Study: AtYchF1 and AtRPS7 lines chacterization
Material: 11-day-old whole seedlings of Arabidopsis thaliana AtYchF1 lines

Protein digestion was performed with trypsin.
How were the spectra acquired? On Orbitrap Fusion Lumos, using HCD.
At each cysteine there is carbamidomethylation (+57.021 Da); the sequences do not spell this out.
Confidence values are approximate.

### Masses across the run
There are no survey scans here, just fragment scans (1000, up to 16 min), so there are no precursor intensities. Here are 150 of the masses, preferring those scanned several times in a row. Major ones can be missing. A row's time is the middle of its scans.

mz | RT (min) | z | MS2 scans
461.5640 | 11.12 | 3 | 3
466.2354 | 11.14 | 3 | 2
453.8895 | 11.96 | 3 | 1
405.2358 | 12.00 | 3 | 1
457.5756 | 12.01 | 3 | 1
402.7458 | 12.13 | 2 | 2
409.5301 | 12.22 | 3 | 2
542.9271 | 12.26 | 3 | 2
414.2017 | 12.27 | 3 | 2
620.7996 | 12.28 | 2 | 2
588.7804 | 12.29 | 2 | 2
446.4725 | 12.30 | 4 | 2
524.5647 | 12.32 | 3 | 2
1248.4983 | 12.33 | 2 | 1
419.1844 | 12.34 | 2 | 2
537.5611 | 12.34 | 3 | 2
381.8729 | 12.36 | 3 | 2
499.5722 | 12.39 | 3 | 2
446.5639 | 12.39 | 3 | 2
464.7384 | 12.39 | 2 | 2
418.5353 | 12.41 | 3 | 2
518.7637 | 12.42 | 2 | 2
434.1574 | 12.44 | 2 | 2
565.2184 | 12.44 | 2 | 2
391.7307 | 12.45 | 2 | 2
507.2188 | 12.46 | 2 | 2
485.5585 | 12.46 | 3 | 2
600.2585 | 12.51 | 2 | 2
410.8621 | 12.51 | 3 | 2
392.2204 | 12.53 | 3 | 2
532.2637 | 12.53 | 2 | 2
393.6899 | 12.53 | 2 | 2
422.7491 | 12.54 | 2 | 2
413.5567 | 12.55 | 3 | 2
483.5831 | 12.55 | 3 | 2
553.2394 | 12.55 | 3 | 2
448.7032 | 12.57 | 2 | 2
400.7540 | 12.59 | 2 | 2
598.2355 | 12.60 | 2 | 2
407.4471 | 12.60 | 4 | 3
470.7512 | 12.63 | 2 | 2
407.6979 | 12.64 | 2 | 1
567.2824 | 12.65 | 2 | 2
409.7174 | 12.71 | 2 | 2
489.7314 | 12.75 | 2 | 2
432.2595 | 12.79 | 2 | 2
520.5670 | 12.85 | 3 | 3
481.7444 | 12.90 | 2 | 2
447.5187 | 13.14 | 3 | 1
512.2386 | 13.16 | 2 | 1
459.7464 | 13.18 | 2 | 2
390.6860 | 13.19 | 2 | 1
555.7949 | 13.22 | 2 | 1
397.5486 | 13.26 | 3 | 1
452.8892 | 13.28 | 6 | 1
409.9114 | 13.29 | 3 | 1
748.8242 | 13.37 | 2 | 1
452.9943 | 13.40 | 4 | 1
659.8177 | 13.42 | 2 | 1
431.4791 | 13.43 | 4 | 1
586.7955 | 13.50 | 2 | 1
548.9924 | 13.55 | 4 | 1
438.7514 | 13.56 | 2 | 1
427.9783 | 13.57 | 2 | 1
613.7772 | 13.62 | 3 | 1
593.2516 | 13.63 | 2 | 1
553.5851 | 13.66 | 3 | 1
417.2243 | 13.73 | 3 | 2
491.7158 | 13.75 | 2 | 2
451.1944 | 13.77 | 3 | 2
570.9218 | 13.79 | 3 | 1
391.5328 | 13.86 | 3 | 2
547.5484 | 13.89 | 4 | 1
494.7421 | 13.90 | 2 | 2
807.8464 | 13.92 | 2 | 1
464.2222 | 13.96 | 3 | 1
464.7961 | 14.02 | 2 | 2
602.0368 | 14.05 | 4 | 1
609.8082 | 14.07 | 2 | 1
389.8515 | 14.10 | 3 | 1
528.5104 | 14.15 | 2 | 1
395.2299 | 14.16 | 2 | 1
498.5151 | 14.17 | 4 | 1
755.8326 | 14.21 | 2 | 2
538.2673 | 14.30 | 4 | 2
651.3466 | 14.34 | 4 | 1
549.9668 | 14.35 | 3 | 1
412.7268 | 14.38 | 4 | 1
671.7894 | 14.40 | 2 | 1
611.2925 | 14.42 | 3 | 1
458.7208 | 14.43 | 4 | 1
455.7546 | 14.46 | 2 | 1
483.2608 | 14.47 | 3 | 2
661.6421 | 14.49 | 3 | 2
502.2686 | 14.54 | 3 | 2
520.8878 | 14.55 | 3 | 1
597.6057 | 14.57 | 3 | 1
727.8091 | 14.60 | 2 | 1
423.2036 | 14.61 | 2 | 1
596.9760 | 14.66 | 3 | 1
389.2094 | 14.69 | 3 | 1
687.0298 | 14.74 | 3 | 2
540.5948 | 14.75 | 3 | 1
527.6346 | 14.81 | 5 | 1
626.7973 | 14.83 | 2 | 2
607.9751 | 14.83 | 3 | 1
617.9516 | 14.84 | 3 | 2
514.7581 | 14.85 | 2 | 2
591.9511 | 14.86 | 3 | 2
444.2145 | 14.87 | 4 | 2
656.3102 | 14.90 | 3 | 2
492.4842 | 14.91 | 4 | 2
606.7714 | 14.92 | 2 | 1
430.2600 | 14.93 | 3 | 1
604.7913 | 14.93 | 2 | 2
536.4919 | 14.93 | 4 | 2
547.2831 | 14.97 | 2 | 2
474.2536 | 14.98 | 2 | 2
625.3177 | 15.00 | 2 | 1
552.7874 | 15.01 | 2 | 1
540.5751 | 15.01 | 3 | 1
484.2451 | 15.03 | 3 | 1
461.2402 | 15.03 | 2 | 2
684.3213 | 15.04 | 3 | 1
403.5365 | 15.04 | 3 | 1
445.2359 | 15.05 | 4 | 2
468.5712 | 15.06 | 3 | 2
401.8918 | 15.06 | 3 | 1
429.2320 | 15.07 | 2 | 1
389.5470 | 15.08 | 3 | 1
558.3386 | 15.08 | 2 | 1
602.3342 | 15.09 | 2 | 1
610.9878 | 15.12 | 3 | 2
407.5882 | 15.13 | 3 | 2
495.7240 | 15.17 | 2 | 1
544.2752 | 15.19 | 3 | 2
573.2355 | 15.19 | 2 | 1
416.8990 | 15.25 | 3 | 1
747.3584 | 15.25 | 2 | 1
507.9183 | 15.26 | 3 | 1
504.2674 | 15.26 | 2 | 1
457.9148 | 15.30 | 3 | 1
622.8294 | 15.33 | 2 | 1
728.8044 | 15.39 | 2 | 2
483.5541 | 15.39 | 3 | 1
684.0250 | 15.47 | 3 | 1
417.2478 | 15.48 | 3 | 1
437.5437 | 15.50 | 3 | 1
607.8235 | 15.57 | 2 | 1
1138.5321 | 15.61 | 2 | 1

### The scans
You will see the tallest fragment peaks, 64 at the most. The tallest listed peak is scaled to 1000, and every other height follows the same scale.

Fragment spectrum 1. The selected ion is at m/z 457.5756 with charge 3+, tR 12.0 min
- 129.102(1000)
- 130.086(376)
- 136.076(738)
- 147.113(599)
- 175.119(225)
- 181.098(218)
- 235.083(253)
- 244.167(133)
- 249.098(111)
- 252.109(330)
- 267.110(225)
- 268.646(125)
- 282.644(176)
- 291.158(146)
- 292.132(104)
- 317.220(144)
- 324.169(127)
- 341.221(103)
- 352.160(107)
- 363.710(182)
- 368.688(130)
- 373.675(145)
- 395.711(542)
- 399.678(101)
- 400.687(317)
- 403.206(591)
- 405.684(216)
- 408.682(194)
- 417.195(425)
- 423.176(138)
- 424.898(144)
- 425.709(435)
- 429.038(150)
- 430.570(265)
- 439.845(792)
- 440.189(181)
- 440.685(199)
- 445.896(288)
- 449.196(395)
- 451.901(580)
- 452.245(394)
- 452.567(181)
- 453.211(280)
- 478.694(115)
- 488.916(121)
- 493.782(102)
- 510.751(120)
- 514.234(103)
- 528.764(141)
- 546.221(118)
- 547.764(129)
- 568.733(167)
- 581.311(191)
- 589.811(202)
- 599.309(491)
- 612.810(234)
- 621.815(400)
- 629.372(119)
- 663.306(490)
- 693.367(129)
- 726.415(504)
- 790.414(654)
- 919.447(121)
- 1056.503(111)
Assignments: 147.113 = y1 +K, 317.220 = y3 +GL, 693.367 = y6 +M[+15.9949]QT, 790.414 = y7 +P, 395.711 = y7^2, 919.447 = y8 +E, 1056.503 = y9 +H, 528.764 = y9^2, 621.815 = y11^2 +SV, 581.311 = b5, 291.158 = b5^2, 612.810 = b11^2, 129.102 = y1-H2O, 130.086 = y1-NH3, 726.415 = y7-CH4SO, 363.710 = y7-CH4SO^2, 589.811 = y11-CH4SO^2, 282.644 = b5-NH3^2, 451.901 = prec-NH3^3, 324.169 = int(SVH), 453.211 = int(SVHE)
Hits:
#1 KSVHEPM[+15.9949]QTGLK (very high)

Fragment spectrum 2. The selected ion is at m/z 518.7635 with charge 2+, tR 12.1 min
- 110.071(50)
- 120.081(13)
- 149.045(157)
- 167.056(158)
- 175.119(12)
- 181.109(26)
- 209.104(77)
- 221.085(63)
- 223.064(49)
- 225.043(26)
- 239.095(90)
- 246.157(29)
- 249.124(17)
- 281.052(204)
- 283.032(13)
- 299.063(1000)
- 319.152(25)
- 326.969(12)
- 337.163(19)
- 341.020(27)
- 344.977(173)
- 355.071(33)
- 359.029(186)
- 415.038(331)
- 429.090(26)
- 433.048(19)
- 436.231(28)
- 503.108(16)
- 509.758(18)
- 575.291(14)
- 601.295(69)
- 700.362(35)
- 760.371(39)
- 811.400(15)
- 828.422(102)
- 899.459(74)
Assignments: 175.119 = y1 +R, 246.157 = y2 +A, 601.295 = y5 +PEE, 700.362 = y6 +V, 828.422 = y7 +Q, 899.459 = y8 +A, 209.104 = b2 +HA, 337.163 = b3 +Q, 436.231 = b4 +V, 811.400 = y7-NH3, 319.152 = b3-H2O, 181.109 = a2, 509.758 = prec-H2O^2, 110.071 = imm. H
Hits:
#1 HAQVPEEAR (very high)

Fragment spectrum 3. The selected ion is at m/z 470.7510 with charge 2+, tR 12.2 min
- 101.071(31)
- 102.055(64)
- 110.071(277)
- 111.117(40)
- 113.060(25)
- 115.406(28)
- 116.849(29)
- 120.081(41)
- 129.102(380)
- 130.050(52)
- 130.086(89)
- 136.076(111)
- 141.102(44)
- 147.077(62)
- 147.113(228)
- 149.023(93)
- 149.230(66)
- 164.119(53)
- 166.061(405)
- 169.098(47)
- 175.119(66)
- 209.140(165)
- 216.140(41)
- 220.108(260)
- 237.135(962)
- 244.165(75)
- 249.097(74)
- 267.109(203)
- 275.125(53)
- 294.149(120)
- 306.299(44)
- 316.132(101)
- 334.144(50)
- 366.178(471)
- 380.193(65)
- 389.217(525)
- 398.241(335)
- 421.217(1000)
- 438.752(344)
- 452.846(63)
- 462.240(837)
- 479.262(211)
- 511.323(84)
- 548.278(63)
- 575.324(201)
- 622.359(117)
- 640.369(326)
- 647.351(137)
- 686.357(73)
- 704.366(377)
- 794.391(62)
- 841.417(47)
Assignments: 147.113 = y1 +K, 294.149 = y2 +M[+15.9949], 462.240 = y4 +PA, 575.324 = y5 +I, 704.366 = y6 +E, 421.217 = y7^2 +H, 237.135 = b2 +VH, 366.178 = b3 +E, 479.262 = b4 +I, 647.351 = b6 +PA, 794.391 = b7 +M[+15.9949], 129.102 = y1-H2O, 130.086 = y1-NH3, 398.241 = y4-CH4SO, 511.323 = y5-CH4SO, 640.369 = y6-CH4SO, 686.357 = y6-H2O, 389.217 = y7-CH4SO^2, 209.140 = a2, 438.752 = prec-CH4SO^2, 141.102 = int(PA-CO), 169.098 = int(PA), 249.097 = int(HE-H2O), 267.109 = int(HE), 316.132 = int(PAM[+15.9949]), 380.193 = int(HEI), 102.055 = imm. E, 110.071 = imm. H
Hits:
#1 VHEIPAM[+15.9949]K (very high)

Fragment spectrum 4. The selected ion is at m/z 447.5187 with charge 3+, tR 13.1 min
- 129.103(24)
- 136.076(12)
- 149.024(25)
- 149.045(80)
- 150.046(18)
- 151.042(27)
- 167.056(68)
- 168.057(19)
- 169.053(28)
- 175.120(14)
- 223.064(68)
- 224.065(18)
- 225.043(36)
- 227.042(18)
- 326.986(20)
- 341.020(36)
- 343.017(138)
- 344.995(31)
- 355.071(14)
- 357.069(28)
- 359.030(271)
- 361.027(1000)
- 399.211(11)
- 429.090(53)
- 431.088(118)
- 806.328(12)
Assignments: 175.120 = y1 +R, 399.211 = y3 +SH, 806.328 = y6 +M[+15.9949]EM
Hits:
#1 GSGM[+15.9949]SVM[+15.9949]EMSHR (low)
#2 GSGM[+15.9949]SVMEM[+15.9949]SHR (low)
Localization is not certain.

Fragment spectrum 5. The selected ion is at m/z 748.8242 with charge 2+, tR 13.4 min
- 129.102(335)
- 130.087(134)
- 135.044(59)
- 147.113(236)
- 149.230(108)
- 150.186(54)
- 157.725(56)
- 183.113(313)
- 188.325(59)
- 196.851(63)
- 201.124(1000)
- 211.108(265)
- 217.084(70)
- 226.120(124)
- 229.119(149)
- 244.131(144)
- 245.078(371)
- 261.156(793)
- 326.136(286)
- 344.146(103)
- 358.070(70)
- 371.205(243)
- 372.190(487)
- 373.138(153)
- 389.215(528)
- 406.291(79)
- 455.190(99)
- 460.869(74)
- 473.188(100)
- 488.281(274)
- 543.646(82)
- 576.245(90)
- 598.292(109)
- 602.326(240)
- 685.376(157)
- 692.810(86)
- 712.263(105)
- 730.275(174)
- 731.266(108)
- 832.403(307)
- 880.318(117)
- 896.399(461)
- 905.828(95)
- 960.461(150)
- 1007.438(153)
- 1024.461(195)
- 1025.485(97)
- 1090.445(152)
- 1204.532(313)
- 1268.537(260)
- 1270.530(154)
Assignments: 147.113 = y1 +K, 261.156 = y2 +N, 389.215 = y3 +Q, 488.281 = y4 +V, 602.326 = y5 +N, 896.399 = y7 +M[+15.9949]M[+15.9949], 1024.461 = y8 +Q, 1268.537 = y10 +DE, 229.119 = b2 +EV, 344.146 = b3 +D, 473.188 = b4 +E, 129.102 = y1-H2O, 130.087 = y1-NH3, 244.131 = y2-NH3, 371.205 = y3-H2O, 372.190 = y3-NH3, 832.403 = y7-CH4SO, 960.461 = y8-CH4SO, 1007.438 = y8-NH3, 1204.532 = y10-CH4SO, 211.108 = b2-H2O, 326.136 = b3-H2O, 730.275 = b6-H2O, 201.124 = a2, 217.084 = int(DE-CO), 245.078 = int(DE), 373.138 = int(DEQ)
Hits:
#1 EVDEQM[+15.9949]M[+15.9949]NVQNK (very high)

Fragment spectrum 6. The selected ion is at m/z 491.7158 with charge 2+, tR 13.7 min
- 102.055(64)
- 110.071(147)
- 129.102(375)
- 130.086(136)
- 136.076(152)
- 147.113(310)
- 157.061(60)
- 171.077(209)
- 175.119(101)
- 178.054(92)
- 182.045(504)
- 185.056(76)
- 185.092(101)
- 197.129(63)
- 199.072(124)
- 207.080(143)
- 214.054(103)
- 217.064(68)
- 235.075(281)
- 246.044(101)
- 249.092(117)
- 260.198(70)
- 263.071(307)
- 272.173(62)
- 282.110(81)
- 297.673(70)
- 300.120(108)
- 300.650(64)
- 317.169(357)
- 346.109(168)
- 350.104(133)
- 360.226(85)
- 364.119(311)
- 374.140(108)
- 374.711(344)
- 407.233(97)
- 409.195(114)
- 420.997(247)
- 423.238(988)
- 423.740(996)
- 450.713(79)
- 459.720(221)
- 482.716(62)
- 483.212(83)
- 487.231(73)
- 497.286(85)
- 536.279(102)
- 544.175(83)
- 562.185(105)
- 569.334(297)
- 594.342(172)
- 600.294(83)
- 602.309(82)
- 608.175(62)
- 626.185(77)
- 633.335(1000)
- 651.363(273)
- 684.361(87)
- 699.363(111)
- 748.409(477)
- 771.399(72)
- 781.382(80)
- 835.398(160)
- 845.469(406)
Assignments: 147.113 = y1 +K, 260.198 = y2 +I, 407.233 = y3 +M[+15.9949], 536.279 = y4 +E, 633.335 = y5 +P, 317.169 = y5^2, 835.398 = y7 +SD, 235.075 = b2 +M[+15.9949]S, 350.104 = b3 +D, 129.102 = y1-H2O, 130.086 = y1-NH3, 569.334 = y5-CH4SO, 684.361 = y6-CH4SO, 409.195 = y7-H2O^2, 171.077 = b2-CH4SO, 217.064 = b2-H2O, 207.080 = a2, 459.720 = prec-CH4SO^2, 482.716 = prec-H2O^2, 483.212 = prec-NH3^2, 282.110 = int(SDP-H2O), 300.120 = int(SDP), 374.140 = int(PEM[+15.9949]), 102.055 = imm. E
Hits:
#1 M[+15.9949]SDPEM[+15.9949]IK (very high)

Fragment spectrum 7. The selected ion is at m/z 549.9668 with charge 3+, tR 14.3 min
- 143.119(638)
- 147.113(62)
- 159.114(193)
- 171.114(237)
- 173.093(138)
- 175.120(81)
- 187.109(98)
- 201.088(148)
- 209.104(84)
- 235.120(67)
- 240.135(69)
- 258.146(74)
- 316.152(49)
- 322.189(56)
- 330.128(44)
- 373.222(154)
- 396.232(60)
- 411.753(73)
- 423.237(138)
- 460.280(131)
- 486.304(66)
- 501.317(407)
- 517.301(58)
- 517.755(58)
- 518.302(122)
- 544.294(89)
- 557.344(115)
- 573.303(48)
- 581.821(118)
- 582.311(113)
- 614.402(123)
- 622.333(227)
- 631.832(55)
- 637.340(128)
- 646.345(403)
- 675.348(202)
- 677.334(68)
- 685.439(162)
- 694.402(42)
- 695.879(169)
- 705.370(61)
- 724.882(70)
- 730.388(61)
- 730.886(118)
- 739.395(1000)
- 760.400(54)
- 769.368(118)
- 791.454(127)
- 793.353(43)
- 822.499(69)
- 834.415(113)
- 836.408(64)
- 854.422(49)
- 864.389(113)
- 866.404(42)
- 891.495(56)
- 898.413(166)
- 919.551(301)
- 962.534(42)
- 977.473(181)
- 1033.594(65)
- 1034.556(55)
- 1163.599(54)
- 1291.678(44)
Assignments: 147.113 = y1 +K, 501.317 = y4 +PTR, 614.402 = y5 +I, 685.439 = y6 +A, 822.499 = y7 +H, 411.753 = y7^2, 919.551 = y8 +P, 460.280 = y8^2, 1033.594 = y9 +N, 517.301 = y9^2, 581.821 = y10^2 +E, 1291.678 = y11 +E, 646.345 = y11^2, 695.879 = y12^2 +V, 739.395 = y13^2 +S, 171.114 = b2 +AV, 258.146 = b3 +S, 517.755 = b10^2, 637.340 = y11-H2O^2, 730.388 = y13-H2O^2, 730.886 = y13-NH3^2, 240.135 = b3-H2O, 143.119 = a2, 544.294 = prec-NH3^3, 159.114 = int(VS-CO), 187.109 = int(VS), 209.104 = int(HA), 235.120 = int(PH), 316.152 = int(SVE), 322.189 = int(HAI)
Hits:
#1 AVSVEENPHAIPTRK (very high)

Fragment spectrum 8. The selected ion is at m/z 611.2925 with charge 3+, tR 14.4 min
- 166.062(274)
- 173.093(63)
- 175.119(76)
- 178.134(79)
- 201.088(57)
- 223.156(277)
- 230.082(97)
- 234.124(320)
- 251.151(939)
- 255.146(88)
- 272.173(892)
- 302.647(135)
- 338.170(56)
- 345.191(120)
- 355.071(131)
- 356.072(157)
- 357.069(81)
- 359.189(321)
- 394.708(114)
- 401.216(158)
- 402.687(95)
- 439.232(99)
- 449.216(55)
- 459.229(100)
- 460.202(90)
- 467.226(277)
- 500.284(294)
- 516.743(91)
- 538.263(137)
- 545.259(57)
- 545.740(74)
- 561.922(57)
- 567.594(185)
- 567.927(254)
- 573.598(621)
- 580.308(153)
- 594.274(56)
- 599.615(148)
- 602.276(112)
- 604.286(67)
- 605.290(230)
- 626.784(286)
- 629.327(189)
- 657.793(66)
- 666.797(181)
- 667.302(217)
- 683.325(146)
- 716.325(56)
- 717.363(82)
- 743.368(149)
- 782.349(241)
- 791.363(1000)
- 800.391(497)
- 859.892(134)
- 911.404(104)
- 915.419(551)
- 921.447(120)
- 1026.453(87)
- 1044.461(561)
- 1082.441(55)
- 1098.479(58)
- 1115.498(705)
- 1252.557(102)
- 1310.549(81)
Assignments: 175.119 = y1 +R, 272.173 = y2 +P, 401.216 = y3 +E, 500.284 = y4 +V, 629.327 = y5 +E, 743.368 = y6 +N, 800.391 = y7 +G, 915.419 = y8 +D, 1044.461 = y9 +E, 1115.498 = y10 +A, 1252.557 = y11 +H, 626.784 = y11^2, 683.325 = y12^2 +L, 791.363 = y14^2 +SE, 859.892 = y15^2 +H, 573.598 = y15^3, 251.151 = b2 +LH, 467.226 = b4 +SE, 580.308 = b5 +L, 717.363 = b6 +H, 359.189 = b6^2, 394.708 = b7^2 +A, 459.229 = b8^2 +E, 516.743 = b9^2 +D, 602.276 = b11^2 +GN, 666.797 = b12^2 +E, 716.325 = b13^2 +V, 255.146 = y2-NH3, 1026.453 = y9-H2O, 1098.479 = y10-NH3, 449.216 = b4-H2O, 657.793 = b12-H2O^2, 223.156 = a2, 439.232 = a4, 605.290 = prec-H2O^3, 173.093 = int(AE-CO), 201.088 = int(AE), 667.302 = b12^2 13C
Hits:
#1 LHSELHAEDGNEVEPR (very high)

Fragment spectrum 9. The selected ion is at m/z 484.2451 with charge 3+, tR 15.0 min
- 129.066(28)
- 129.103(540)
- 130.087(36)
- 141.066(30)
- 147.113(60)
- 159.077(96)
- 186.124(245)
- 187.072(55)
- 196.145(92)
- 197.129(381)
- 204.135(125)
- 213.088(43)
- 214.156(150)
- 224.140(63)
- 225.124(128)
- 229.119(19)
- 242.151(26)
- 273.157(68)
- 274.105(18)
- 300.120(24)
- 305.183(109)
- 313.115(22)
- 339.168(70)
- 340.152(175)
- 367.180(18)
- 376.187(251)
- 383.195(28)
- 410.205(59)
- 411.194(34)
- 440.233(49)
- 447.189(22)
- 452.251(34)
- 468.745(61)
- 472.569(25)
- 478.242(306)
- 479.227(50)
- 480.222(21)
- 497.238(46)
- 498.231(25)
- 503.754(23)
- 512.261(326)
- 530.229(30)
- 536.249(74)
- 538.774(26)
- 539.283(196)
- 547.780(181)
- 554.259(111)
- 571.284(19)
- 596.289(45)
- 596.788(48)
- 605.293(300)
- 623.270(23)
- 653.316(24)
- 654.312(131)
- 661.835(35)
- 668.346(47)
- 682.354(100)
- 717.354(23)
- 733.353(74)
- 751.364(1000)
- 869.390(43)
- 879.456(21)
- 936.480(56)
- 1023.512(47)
Assignments: 147.113 = y1 +K, 204.135 = y2 +G, 305.183 = y3 +T, 452.251 = y4 +F, 539.283 = y5 +S, 654.312 = y6 +D, 751.364 = y7 +P, 376.187 = y7^2, 879.456 = y8 +K, 440.233 = y8^2, 936.480 = y9 +G, 468.745 = y9^2, 1023.512 = y10 +S, 512.261 = y10^2, 547.780 = y11^2 +A, 605.293 = y12^2 +D, 661.835 = y13^2 +L, 242.151 = b2 +QL, 129.103 = y1-H2O, 130.087 = y1-NH3, 186.124 = y2-H2O, 733.353 = y7-H2O, 367.180 = y7-H2O^2, 538.774 = y11-H2O^2, 596.289 = y12-H2O^2, 653.316 = y13-NH3^2, 224.140 = b2-H2O, 225.124 = b2-NH3, 339.168 = b3-H2O, 340.152 = b3-NH3, 410.205 = b4-H2O, 497.238 = b5-H2O, 554.259 = b6-H2O, 682.354 = b7-H2O, 214.156 = a2, 478.242 = prec-H2O^3, 141.066 = int(AS-H2O), 159.077 = int(AS), 187.072 = int(DA), 213.088 = int(PD), 229.119 = int(LD), 273.157 = int(SGK), 274.105 = int(DAS), 300.120 = int(PDS), 447.189 = int(PDSF), 596.788 = y12-H2O^2 13C
Hits:
#1 QLDASGKPDSFTGK (very high)

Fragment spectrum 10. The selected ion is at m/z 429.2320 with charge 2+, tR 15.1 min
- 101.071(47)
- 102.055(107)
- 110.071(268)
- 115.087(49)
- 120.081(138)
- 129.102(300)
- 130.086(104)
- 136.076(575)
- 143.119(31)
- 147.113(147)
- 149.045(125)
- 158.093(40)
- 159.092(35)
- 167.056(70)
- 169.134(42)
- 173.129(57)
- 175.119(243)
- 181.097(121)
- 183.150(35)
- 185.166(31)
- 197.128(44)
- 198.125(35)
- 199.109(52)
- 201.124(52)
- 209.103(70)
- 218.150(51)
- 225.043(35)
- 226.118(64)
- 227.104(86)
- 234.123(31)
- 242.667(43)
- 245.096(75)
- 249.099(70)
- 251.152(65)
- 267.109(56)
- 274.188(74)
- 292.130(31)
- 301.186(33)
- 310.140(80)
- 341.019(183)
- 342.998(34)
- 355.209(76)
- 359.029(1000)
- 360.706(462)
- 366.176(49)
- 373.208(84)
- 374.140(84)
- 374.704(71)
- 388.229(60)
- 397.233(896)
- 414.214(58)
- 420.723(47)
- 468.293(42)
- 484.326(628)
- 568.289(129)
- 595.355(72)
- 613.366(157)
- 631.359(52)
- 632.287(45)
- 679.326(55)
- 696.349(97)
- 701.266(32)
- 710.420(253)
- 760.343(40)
Assignments: 175.119 = y1 +R, 274.188 = y2 +V, 484.326 = y4 +PI, 242.667 = y4^2, 613.366 = y5 +E, 710.420 = y6 +P, 245.096 = b2 +M[+15.9949]P, 374.140 = b3 +E, 158.093 = y1-NH3, 595.355 = y5-H2O, 181.097 = b2-CH4SO, 310.140 = b3-CH4SO, 397.233 = prec-CH4SO^2, 420.723 = prec-NH3^2, 102.055 = imm. E
Hits:
#1 M[+15.9949]PEPIVR (very high)

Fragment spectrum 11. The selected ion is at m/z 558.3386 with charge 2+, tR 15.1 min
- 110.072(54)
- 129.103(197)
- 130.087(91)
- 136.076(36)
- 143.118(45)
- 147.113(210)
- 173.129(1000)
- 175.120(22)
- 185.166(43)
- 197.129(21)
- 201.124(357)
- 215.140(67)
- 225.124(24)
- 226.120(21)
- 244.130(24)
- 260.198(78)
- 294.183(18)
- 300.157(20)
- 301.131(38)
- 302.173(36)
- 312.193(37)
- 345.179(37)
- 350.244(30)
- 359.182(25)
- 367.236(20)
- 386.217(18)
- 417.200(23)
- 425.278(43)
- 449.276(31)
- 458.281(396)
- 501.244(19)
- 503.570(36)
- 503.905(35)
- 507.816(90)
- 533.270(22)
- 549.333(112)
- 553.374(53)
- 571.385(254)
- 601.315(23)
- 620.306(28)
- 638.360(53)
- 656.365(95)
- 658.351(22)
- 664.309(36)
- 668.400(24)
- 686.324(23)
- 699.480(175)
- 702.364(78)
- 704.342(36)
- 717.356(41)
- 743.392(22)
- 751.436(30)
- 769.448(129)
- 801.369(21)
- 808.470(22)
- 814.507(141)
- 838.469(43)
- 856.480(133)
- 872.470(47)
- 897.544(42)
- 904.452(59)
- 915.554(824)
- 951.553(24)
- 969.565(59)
Assignments: 147.113 = y1 +K, 260.198 = y2 +I, 571.385 = y5 +PTL, 699.480 = y6 +K, 350.244 = y6^2, 814.507 = y7 +D, 915.554 = y8 +T, 458.281 = y8^2, 507.816 = y9^2 +V, 201.124 = b2 +TV, 302.173 = b3 +T, 417.200 = b4 +D, 743.392 = b7 +KPT, 856.480 = b8 +L, 969.565 = b9 +I, 129.103 = y1-H2O, 130.087 = y1-NH3, 553.374 = y5-H2O, 897.544 = y8-H2O, 449.276 = y8-H2O^2, 838.469 = b8-H2O, 951.553 = b9-H2O, 173.129 = a2, 549.333 = prec-H2O^2, 197.129 = int(TL-H2O), 215.140 = int(TL), 244.130 = int(DK), 294.183 = int(PTL-H2O), 312.193 = int(PTL), 345.179 = int(TDK), 425.278 = int(PTLI)
Hits:
#1 TVTDKPTLIK (very high)

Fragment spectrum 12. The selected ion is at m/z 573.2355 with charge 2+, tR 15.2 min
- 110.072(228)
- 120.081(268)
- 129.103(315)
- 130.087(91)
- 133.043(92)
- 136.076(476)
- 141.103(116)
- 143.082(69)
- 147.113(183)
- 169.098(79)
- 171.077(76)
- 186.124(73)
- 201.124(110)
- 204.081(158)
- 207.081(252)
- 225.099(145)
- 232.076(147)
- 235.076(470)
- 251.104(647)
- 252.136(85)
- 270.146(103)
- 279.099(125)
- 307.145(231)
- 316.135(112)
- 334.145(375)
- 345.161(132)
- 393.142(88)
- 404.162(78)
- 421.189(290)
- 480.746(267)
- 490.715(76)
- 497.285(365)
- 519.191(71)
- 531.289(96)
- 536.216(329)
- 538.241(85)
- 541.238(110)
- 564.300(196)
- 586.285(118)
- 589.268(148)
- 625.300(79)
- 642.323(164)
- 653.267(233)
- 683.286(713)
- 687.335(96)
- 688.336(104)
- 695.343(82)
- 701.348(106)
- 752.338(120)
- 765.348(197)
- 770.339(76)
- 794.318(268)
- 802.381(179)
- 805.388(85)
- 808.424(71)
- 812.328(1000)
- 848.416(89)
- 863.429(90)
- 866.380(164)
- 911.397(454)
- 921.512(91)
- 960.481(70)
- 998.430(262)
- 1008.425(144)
Assignments: 147.113 = y1 +K, 307.145 = y2 +C, 421.189 = y3 +N, 536.216 = y4 +D, 683.286 = y5 +F, 812.328 = y6 +E, 911.397 = y7 +V, 998.430 = y8 +S, 235.076 = b2 +M[+15.9949]S, 334.145 = b3 +V, 129.103 = y1-H2O, 130.087 = y1-NH3, 404.162 = y3-NH3, 519.191 = y4-NH3, 794.318 = y6-H2O, 490.715 = y8-H2O^2, 171.077 = b2-CH4SO, 270.146 = b3-CH4SO, 316.135 = b3-H2O, 207.081 = a2, 541.238 = prec-CH4SO^2, 120.081 = imm. F, 133.043 = imm. C(cam)
Hits:
#1 M[+15.9949]SVEFDNCK (very high)

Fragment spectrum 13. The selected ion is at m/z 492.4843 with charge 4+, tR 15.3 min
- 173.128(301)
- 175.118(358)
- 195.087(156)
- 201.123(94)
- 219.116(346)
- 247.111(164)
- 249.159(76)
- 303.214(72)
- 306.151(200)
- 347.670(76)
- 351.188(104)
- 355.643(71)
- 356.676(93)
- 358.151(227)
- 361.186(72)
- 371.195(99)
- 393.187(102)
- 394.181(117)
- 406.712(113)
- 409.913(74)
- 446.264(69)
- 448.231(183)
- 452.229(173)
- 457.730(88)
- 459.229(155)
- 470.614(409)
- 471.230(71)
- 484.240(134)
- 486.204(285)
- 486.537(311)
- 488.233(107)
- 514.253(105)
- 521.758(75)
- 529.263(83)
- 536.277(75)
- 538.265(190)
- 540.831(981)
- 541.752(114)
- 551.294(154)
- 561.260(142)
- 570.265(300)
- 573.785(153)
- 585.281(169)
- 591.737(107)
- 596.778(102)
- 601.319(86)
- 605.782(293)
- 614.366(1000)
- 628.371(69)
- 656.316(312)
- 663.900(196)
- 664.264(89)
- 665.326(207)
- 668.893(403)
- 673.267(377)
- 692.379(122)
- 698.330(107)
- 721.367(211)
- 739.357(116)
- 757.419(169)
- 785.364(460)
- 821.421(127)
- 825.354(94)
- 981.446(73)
Assignments: 175.118 = y1 +R, 303.214 = y2 +K, 692.379 = y5 +EM[+15.9949]I, 821.421 = y6 +E, 981.446 = y7 +C, 541.752 = y8^2 +T, 570.265 = y9^2 +G, 605.782 = y10^2 +A, 195.087 = b2 +GH, 358.151 = b3 +Y, 471.230 = b4 +L, 585.281 = b5 +N, 656.316 = b6 +A, 757.419 = y6-CH4SO, 538.265 = y9-CH4SO^2, 561.260 = y9-H2O^2, 573.785 = y10-CH4SO^2, 596.778 = y10-H2O^2, 739.357 = b7-H2O, 488.233 = prec-NH3^4
Hits:
#1 GHYLNATAGTCEEM[+15.9949]IKR (moderate)
#2 GHYLNATAGTCEEM[+15.9949]LKR (very low)
Mass alone cannot separate the I and L versions.

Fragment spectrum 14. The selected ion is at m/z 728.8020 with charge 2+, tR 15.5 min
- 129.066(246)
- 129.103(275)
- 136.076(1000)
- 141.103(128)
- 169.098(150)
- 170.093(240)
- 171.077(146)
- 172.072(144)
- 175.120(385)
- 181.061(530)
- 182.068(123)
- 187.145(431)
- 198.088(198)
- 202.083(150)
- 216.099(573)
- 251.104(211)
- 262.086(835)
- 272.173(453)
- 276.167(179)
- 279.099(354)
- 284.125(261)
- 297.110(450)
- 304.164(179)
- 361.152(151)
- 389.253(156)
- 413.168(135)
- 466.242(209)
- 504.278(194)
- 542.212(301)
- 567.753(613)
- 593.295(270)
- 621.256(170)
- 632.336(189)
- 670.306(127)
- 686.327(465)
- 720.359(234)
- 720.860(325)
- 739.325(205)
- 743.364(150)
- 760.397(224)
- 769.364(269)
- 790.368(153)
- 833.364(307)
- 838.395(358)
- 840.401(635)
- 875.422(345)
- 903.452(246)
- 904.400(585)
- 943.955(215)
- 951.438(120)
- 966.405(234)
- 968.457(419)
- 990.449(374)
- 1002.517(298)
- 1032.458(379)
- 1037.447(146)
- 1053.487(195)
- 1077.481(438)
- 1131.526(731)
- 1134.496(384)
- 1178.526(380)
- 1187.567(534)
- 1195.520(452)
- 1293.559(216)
Assignments: 175.120 = y1 +R, 466.242 = y3 +YQ, 686.327 = y5 +GY, 833.364 = y6 +M[+15.9949], 904.400 = y7 +A, 1032.458 = y8 +Q, 1195.520 = y9 +Y, 262.086 = b2 +NM[+15.9949], 769.364 = y6-CH4SO, 840.401 = y7-CH4SO, 968.457 = y8-CH4SO, 1131.526 = y9-CH4SO, 198.088 = b2-CH4SO, 361.152 = b3-CH4SO, 136.076 = imm. Y
Hits:
#1 NM[+15.9949]YQAM[+15.9949]GYYQR (very high)

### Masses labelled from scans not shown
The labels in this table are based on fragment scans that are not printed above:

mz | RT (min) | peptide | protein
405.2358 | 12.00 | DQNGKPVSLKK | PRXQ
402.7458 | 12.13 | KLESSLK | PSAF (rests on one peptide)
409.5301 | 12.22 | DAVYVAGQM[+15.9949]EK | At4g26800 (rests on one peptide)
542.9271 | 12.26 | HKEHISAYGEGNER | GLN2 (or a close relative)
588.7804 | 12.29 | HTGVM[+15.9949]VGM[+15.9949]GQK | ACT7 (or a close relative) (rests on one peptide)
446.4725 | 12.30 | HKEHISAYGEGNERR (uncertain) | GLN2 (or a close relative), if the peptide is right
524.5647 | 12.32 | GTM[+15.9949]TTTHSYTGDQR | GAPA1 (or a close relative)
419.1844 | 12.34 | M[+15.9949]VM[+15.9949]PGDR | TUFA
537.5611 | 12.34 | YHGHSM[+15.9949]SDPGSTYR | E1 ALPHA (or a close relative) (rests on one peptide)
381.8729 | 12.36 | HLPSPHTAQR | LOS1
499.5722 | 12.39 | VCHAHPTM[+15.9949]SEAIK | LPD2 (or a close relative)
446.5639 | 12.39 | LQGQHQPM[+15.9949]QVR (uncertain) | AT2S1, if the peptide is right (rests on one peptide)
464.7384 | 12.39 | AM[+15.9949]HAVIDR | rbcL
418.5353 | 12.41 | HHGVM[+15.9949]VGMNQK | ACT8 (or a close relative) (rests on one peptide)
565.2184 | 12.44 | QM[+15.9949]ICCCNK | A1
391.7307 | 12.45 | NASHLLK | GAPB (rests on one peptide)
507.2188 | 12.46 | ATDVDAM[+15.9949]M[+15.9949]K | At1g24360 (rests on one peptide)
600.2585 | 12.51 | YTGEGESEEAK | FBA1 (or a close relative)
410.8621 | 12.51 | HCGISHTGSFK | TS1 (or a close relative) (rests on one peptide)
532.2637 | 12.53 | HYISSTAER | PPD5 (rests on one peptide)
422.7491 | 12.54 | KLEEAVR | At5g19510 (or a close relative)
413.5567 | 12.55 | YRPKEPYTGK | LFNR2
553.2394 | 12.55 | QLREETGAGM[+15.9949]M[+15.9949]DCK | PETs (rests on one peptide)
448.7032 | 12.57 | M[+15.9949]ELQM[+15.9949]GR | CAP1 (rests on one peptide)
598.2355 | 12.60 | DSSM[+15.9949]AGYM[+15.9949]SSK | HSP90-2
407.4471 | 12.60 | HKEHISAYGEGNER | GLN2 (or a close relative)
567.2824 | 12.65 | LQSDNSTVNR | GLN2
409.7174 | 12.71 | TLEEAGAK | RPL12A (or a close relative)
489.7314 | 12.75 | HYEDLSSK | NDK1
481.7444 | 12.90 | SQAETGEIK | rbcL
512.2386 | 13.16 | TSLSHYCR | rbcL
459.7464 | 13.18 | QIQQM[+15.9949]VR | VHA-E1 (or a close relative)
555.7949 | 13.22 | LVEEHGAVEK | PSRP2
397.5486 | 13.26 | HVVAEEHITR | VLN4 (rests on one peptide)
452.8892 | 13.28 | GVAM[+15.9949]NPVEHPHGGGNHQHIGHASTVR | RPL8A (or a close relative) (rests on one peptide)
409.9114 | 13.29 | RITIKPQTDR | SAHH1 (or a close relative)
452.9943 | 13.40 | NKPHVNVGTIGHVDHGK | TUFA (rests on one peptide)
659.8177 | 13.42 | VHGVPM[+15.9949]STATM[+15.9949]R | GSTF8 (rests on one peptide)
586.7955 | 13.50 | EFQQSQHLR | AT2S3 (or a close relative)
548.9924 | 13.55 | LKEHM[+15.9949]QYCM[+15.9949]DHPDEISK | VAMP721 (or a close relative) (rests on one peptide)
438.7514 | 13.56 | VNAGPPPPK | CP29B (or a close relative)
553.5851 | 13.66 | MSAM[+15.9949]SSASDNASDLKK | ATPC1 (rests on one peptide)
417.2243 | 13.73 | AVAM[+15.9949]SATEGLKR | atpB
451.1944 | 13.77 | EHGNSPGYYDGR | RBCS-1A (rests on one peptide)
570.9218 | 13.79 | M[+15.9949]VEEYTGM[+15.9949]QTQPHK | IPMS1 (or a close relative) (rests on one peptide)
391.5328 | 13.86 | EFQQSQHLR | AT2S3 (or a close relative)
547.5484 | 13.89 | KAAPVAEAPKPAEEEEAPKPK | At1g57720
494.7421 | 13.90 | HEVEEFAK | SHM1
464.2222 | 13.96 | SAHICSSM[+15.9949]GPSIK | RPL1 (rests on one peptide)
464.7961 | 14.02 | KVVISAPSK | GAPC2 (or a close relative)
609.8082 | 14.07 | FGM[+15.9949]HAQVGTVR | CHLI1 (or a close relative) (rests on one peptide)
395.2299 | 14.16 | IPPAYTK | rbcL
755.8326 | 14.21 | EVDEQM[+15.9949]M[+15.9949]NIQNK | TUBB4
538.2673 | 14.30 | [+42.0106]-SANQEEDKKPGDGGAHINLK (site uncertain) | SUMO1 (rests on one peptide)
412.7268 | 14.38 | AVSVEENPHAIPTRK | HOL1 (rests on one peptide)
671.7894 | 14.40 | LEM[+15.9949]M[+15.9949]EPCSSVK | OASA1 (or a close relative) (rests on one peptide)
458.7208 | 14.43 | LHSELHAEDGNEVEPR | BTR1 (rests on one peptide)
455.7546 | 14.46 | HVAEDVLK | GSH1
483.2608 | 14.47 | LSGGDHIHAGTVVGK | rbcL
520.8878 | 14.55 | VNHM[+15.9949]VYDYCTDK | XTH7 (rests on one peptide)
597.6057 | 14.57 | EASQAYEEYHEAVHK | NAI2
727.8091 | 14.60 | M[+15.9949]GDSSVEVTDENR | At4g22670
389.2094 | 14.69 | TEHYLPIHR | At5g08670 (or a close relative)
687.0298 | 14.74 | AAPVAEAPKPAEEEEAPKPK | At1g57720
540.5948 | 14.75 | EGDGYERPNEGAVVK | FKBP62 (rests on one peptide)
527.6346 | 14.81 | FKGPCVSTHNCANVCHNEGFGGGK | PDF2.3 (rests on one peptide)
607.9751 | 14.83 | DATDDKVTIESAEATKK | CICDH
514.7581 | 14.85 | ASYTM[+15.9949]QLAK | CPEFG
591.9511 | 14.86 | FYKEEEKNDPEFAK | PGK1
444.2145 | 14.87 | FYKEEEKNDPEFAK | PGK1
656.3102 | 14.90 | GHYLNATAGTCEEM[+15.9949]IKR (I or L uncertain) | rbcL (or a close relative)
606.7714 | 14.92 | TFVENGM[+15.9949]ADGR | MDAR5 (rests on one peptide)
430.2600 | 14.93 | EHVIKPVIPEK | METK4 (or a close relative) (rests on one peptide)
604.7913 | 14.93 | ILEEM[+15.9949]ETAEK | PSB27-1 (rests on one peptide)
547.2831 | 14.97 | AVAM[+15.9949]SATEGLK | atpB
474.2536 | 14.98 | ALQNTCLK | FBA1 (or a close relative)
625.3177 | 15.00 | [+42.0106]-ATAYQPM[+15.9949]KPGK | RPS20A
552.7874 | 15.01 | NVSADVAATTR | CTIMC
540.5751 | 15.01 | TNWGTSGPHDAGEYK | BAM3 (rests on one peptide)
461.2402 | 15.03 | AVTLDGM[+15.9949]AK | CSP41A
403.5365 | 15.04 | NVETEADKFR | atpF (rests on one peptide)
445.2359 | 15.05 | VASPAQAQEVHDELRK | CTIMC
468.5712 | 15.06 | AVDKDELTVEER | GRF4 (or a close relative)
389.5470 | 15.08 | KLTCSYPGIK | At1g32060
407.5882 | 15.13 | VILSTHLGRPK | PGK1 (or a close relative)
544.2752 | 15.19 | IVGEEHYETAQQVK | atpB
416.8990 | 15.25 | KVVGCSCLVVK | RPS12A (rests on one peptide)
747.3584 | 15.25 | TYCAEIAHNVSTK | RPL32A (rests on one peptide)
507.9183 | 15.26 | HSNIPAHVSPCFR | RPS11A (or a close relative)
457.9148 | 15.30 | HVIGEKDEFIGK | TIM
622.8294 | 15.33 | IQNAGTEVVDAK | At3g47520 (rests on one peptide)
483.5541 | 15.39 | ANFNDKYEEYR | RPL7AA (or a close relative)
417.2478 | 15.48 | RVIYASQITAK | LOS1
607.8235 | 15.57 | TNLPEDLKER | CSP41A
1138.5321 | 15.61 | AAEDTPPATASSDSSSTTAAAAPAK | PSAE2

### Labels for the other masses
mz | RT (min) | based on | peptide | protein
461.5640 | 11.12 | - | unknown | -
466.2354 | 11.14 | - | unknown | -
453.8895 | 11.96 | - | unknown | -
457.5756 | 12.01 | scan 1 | KSVHEPM[+15.9949]QTGLK | ATPA
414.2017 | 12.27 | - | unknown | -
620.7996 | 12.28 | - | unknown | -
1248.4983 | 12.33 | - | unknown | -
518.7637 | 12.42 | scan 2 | HAQVPEEAR | CLPC1
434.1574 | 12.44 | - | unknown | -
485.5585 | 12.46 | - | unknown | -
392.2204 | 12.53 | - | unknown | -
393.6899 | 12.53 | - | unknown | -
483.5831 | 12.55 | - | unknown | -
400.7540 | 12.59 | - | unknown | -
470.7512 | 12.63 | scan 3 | VHEIPAM[+15.9949]K | RPL18B (or a close relative)
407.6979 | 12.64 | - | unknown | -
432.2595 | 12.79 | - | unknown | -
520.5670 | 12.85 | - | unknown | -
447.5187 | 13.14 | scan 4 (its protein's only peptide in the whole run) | GSGM[+15.9949]SVM[+15.9949]EMSHR (site uncertain) | PSAT1 (or a close relative) (rests on one peptide)
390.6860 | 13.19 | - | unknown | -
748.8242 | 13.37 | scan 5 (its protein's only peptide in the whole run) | EVDEQM[+15.9949]M[+15.9949]NVQNK | TUBB9 (rests on one peptide)
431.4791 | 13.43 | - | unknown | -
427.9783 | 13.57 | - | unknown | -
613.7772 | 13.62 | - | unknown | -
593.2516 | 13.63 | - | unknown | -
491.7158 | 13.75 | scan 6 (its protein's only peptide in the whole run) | M[+15.9949]SDPEM[+15.9949]IK | PDX11 (rests on one peptide)
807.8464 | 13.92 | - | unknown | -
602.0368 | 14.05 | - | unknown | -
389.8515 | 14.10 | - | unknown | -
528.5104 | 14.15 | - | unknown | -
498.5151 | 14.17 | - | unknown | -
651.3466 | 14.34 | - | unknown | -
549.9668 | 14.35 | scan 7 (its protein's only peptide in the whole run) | AVSVEENPHAIPTRK | HOL1 (rests on one peptide)
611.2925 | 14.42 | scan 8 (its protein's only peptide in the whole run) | LHSELHAEDGNEVEPR | BTR1 (rests on one peptide)
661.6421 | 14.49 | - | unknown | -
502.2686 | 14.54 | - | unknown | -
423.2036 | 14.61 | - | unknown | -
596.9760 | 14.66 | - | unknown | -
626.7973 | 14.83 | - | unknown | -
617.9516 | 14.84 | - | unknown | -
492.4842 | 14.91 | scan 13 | GHYLNATAGTCEEM[+15.9949]IKR (I or L uncertain) | rbcL (or a close relative)
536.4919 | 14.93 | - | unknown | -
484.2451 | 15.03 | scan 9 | QLDASGKPDSFTGK | PSBO1
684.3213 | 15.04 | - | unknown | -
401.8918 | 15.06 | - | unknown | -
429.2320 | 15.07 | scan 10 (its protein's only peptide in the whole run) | M[+15.9949]PEPIVR | FUM1 (or a close relative) (rests on one peptide)
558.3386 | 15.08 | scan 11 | TVTDKPTLIK | TKL-1
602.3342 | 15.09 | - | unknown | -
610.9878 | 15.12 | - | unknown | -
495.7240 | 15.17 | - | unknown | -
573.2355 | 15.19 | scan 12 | M[+15.9949]SVEFDNCK | CPN60B1
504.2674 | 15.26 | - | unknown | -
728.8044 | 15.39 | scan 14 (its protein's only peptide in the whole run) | NM[+15.9949]YQAM[+15.9949]GYYQR | OVA4 (rests on one peptide)
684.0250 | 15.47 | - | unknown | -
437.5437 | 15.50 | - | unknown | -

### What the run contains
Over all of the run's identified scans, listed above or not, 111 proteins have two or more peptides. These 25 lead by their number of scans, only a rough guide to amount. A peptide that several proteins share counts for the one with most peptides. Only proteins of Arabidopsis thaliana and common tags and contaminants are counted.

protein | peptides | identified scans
Ribulose bisphosphate carboxylase large chain (rbcL, O03042) | 9 | 19
Glutamine synthetase, chloroplastic/mitochondrial (GLN2, Q43127) | 9 | 17
Elongation factor 2 (LOS1, Q9ASR1) | 12 | 16
ATP synthase subunit beta, chloroplastic (atpB, P19366) | 8 | 15
Elongation factor Tu, chloroplastic (TUFA, P17745) | 6 | 10
Fructose-bisphosphate aldolase 1, chloroplastic (FBA1, Q9SJU4) | 7 | 9
Phosphoglycerate kinase 1, chloroplastic (PGK1, Q9LD57) | 5 | 9
V-type proton ATPase subunit E1 (VHA-E1, Q39258) | 5 | 7
Elongation factor 1-alpha 1 (A1, P0DH99) | 5 | 6
Glyceraldehyde-3-phosphate dehydrogenase GAPC2, cytosolic (GAPC2, Q9FX54) (or a close relative) | 5 | 6
Adenosylhomocysteinase 1 (SAHH1, O23255) (or a close relative) | 5 | 6
Aminomethyltransferase, mitochondrial (GDCST, O65396) | 5 | 5
Heat shock 70 kDa protein 1 (HSP70-1, P22953) | 5 | 5
L-ascorbate peroxidase 1, cytosolic (APX1, Q05431) | 4 | 5
Bifunctional enolase 2/transcriptional activator (ENO2, P25696) | 4 | 5
Triosephosphate isomerase, cytosolic (CTIMC, P48491) | 4 | 5
5-methyltetrahydropteroyltriglutamate--homocysteine methyltransferase 1 (MS1, O50008) | 4 | 5
Small ribosomal subunit protein bS1c (RPS1, Q93VC7) | 4 | 5
Serine hydroxymethyltransferase 1, mitochondrial (SHM1, Q9SZJ5) | 4 | 5
Chaperone protein ClpC1, chloroplastic (CLPC1, Q9FI56) | 4 | 5
Endoplasmin homolog (HSP90-7, Q9STX5) | 3 | 5
TSA1-like protein (NAI2, Q9LSB4) | 3 | 5
Plastidial pyruvate kinase 2 (PKP2, Q9FLW9) | 4 | 4
Transketolase-1, chloroplastic (TKL-1, Q8RWV0) | 4 | 4
Catalase-2 (CAT2, P25819) | 4 | 4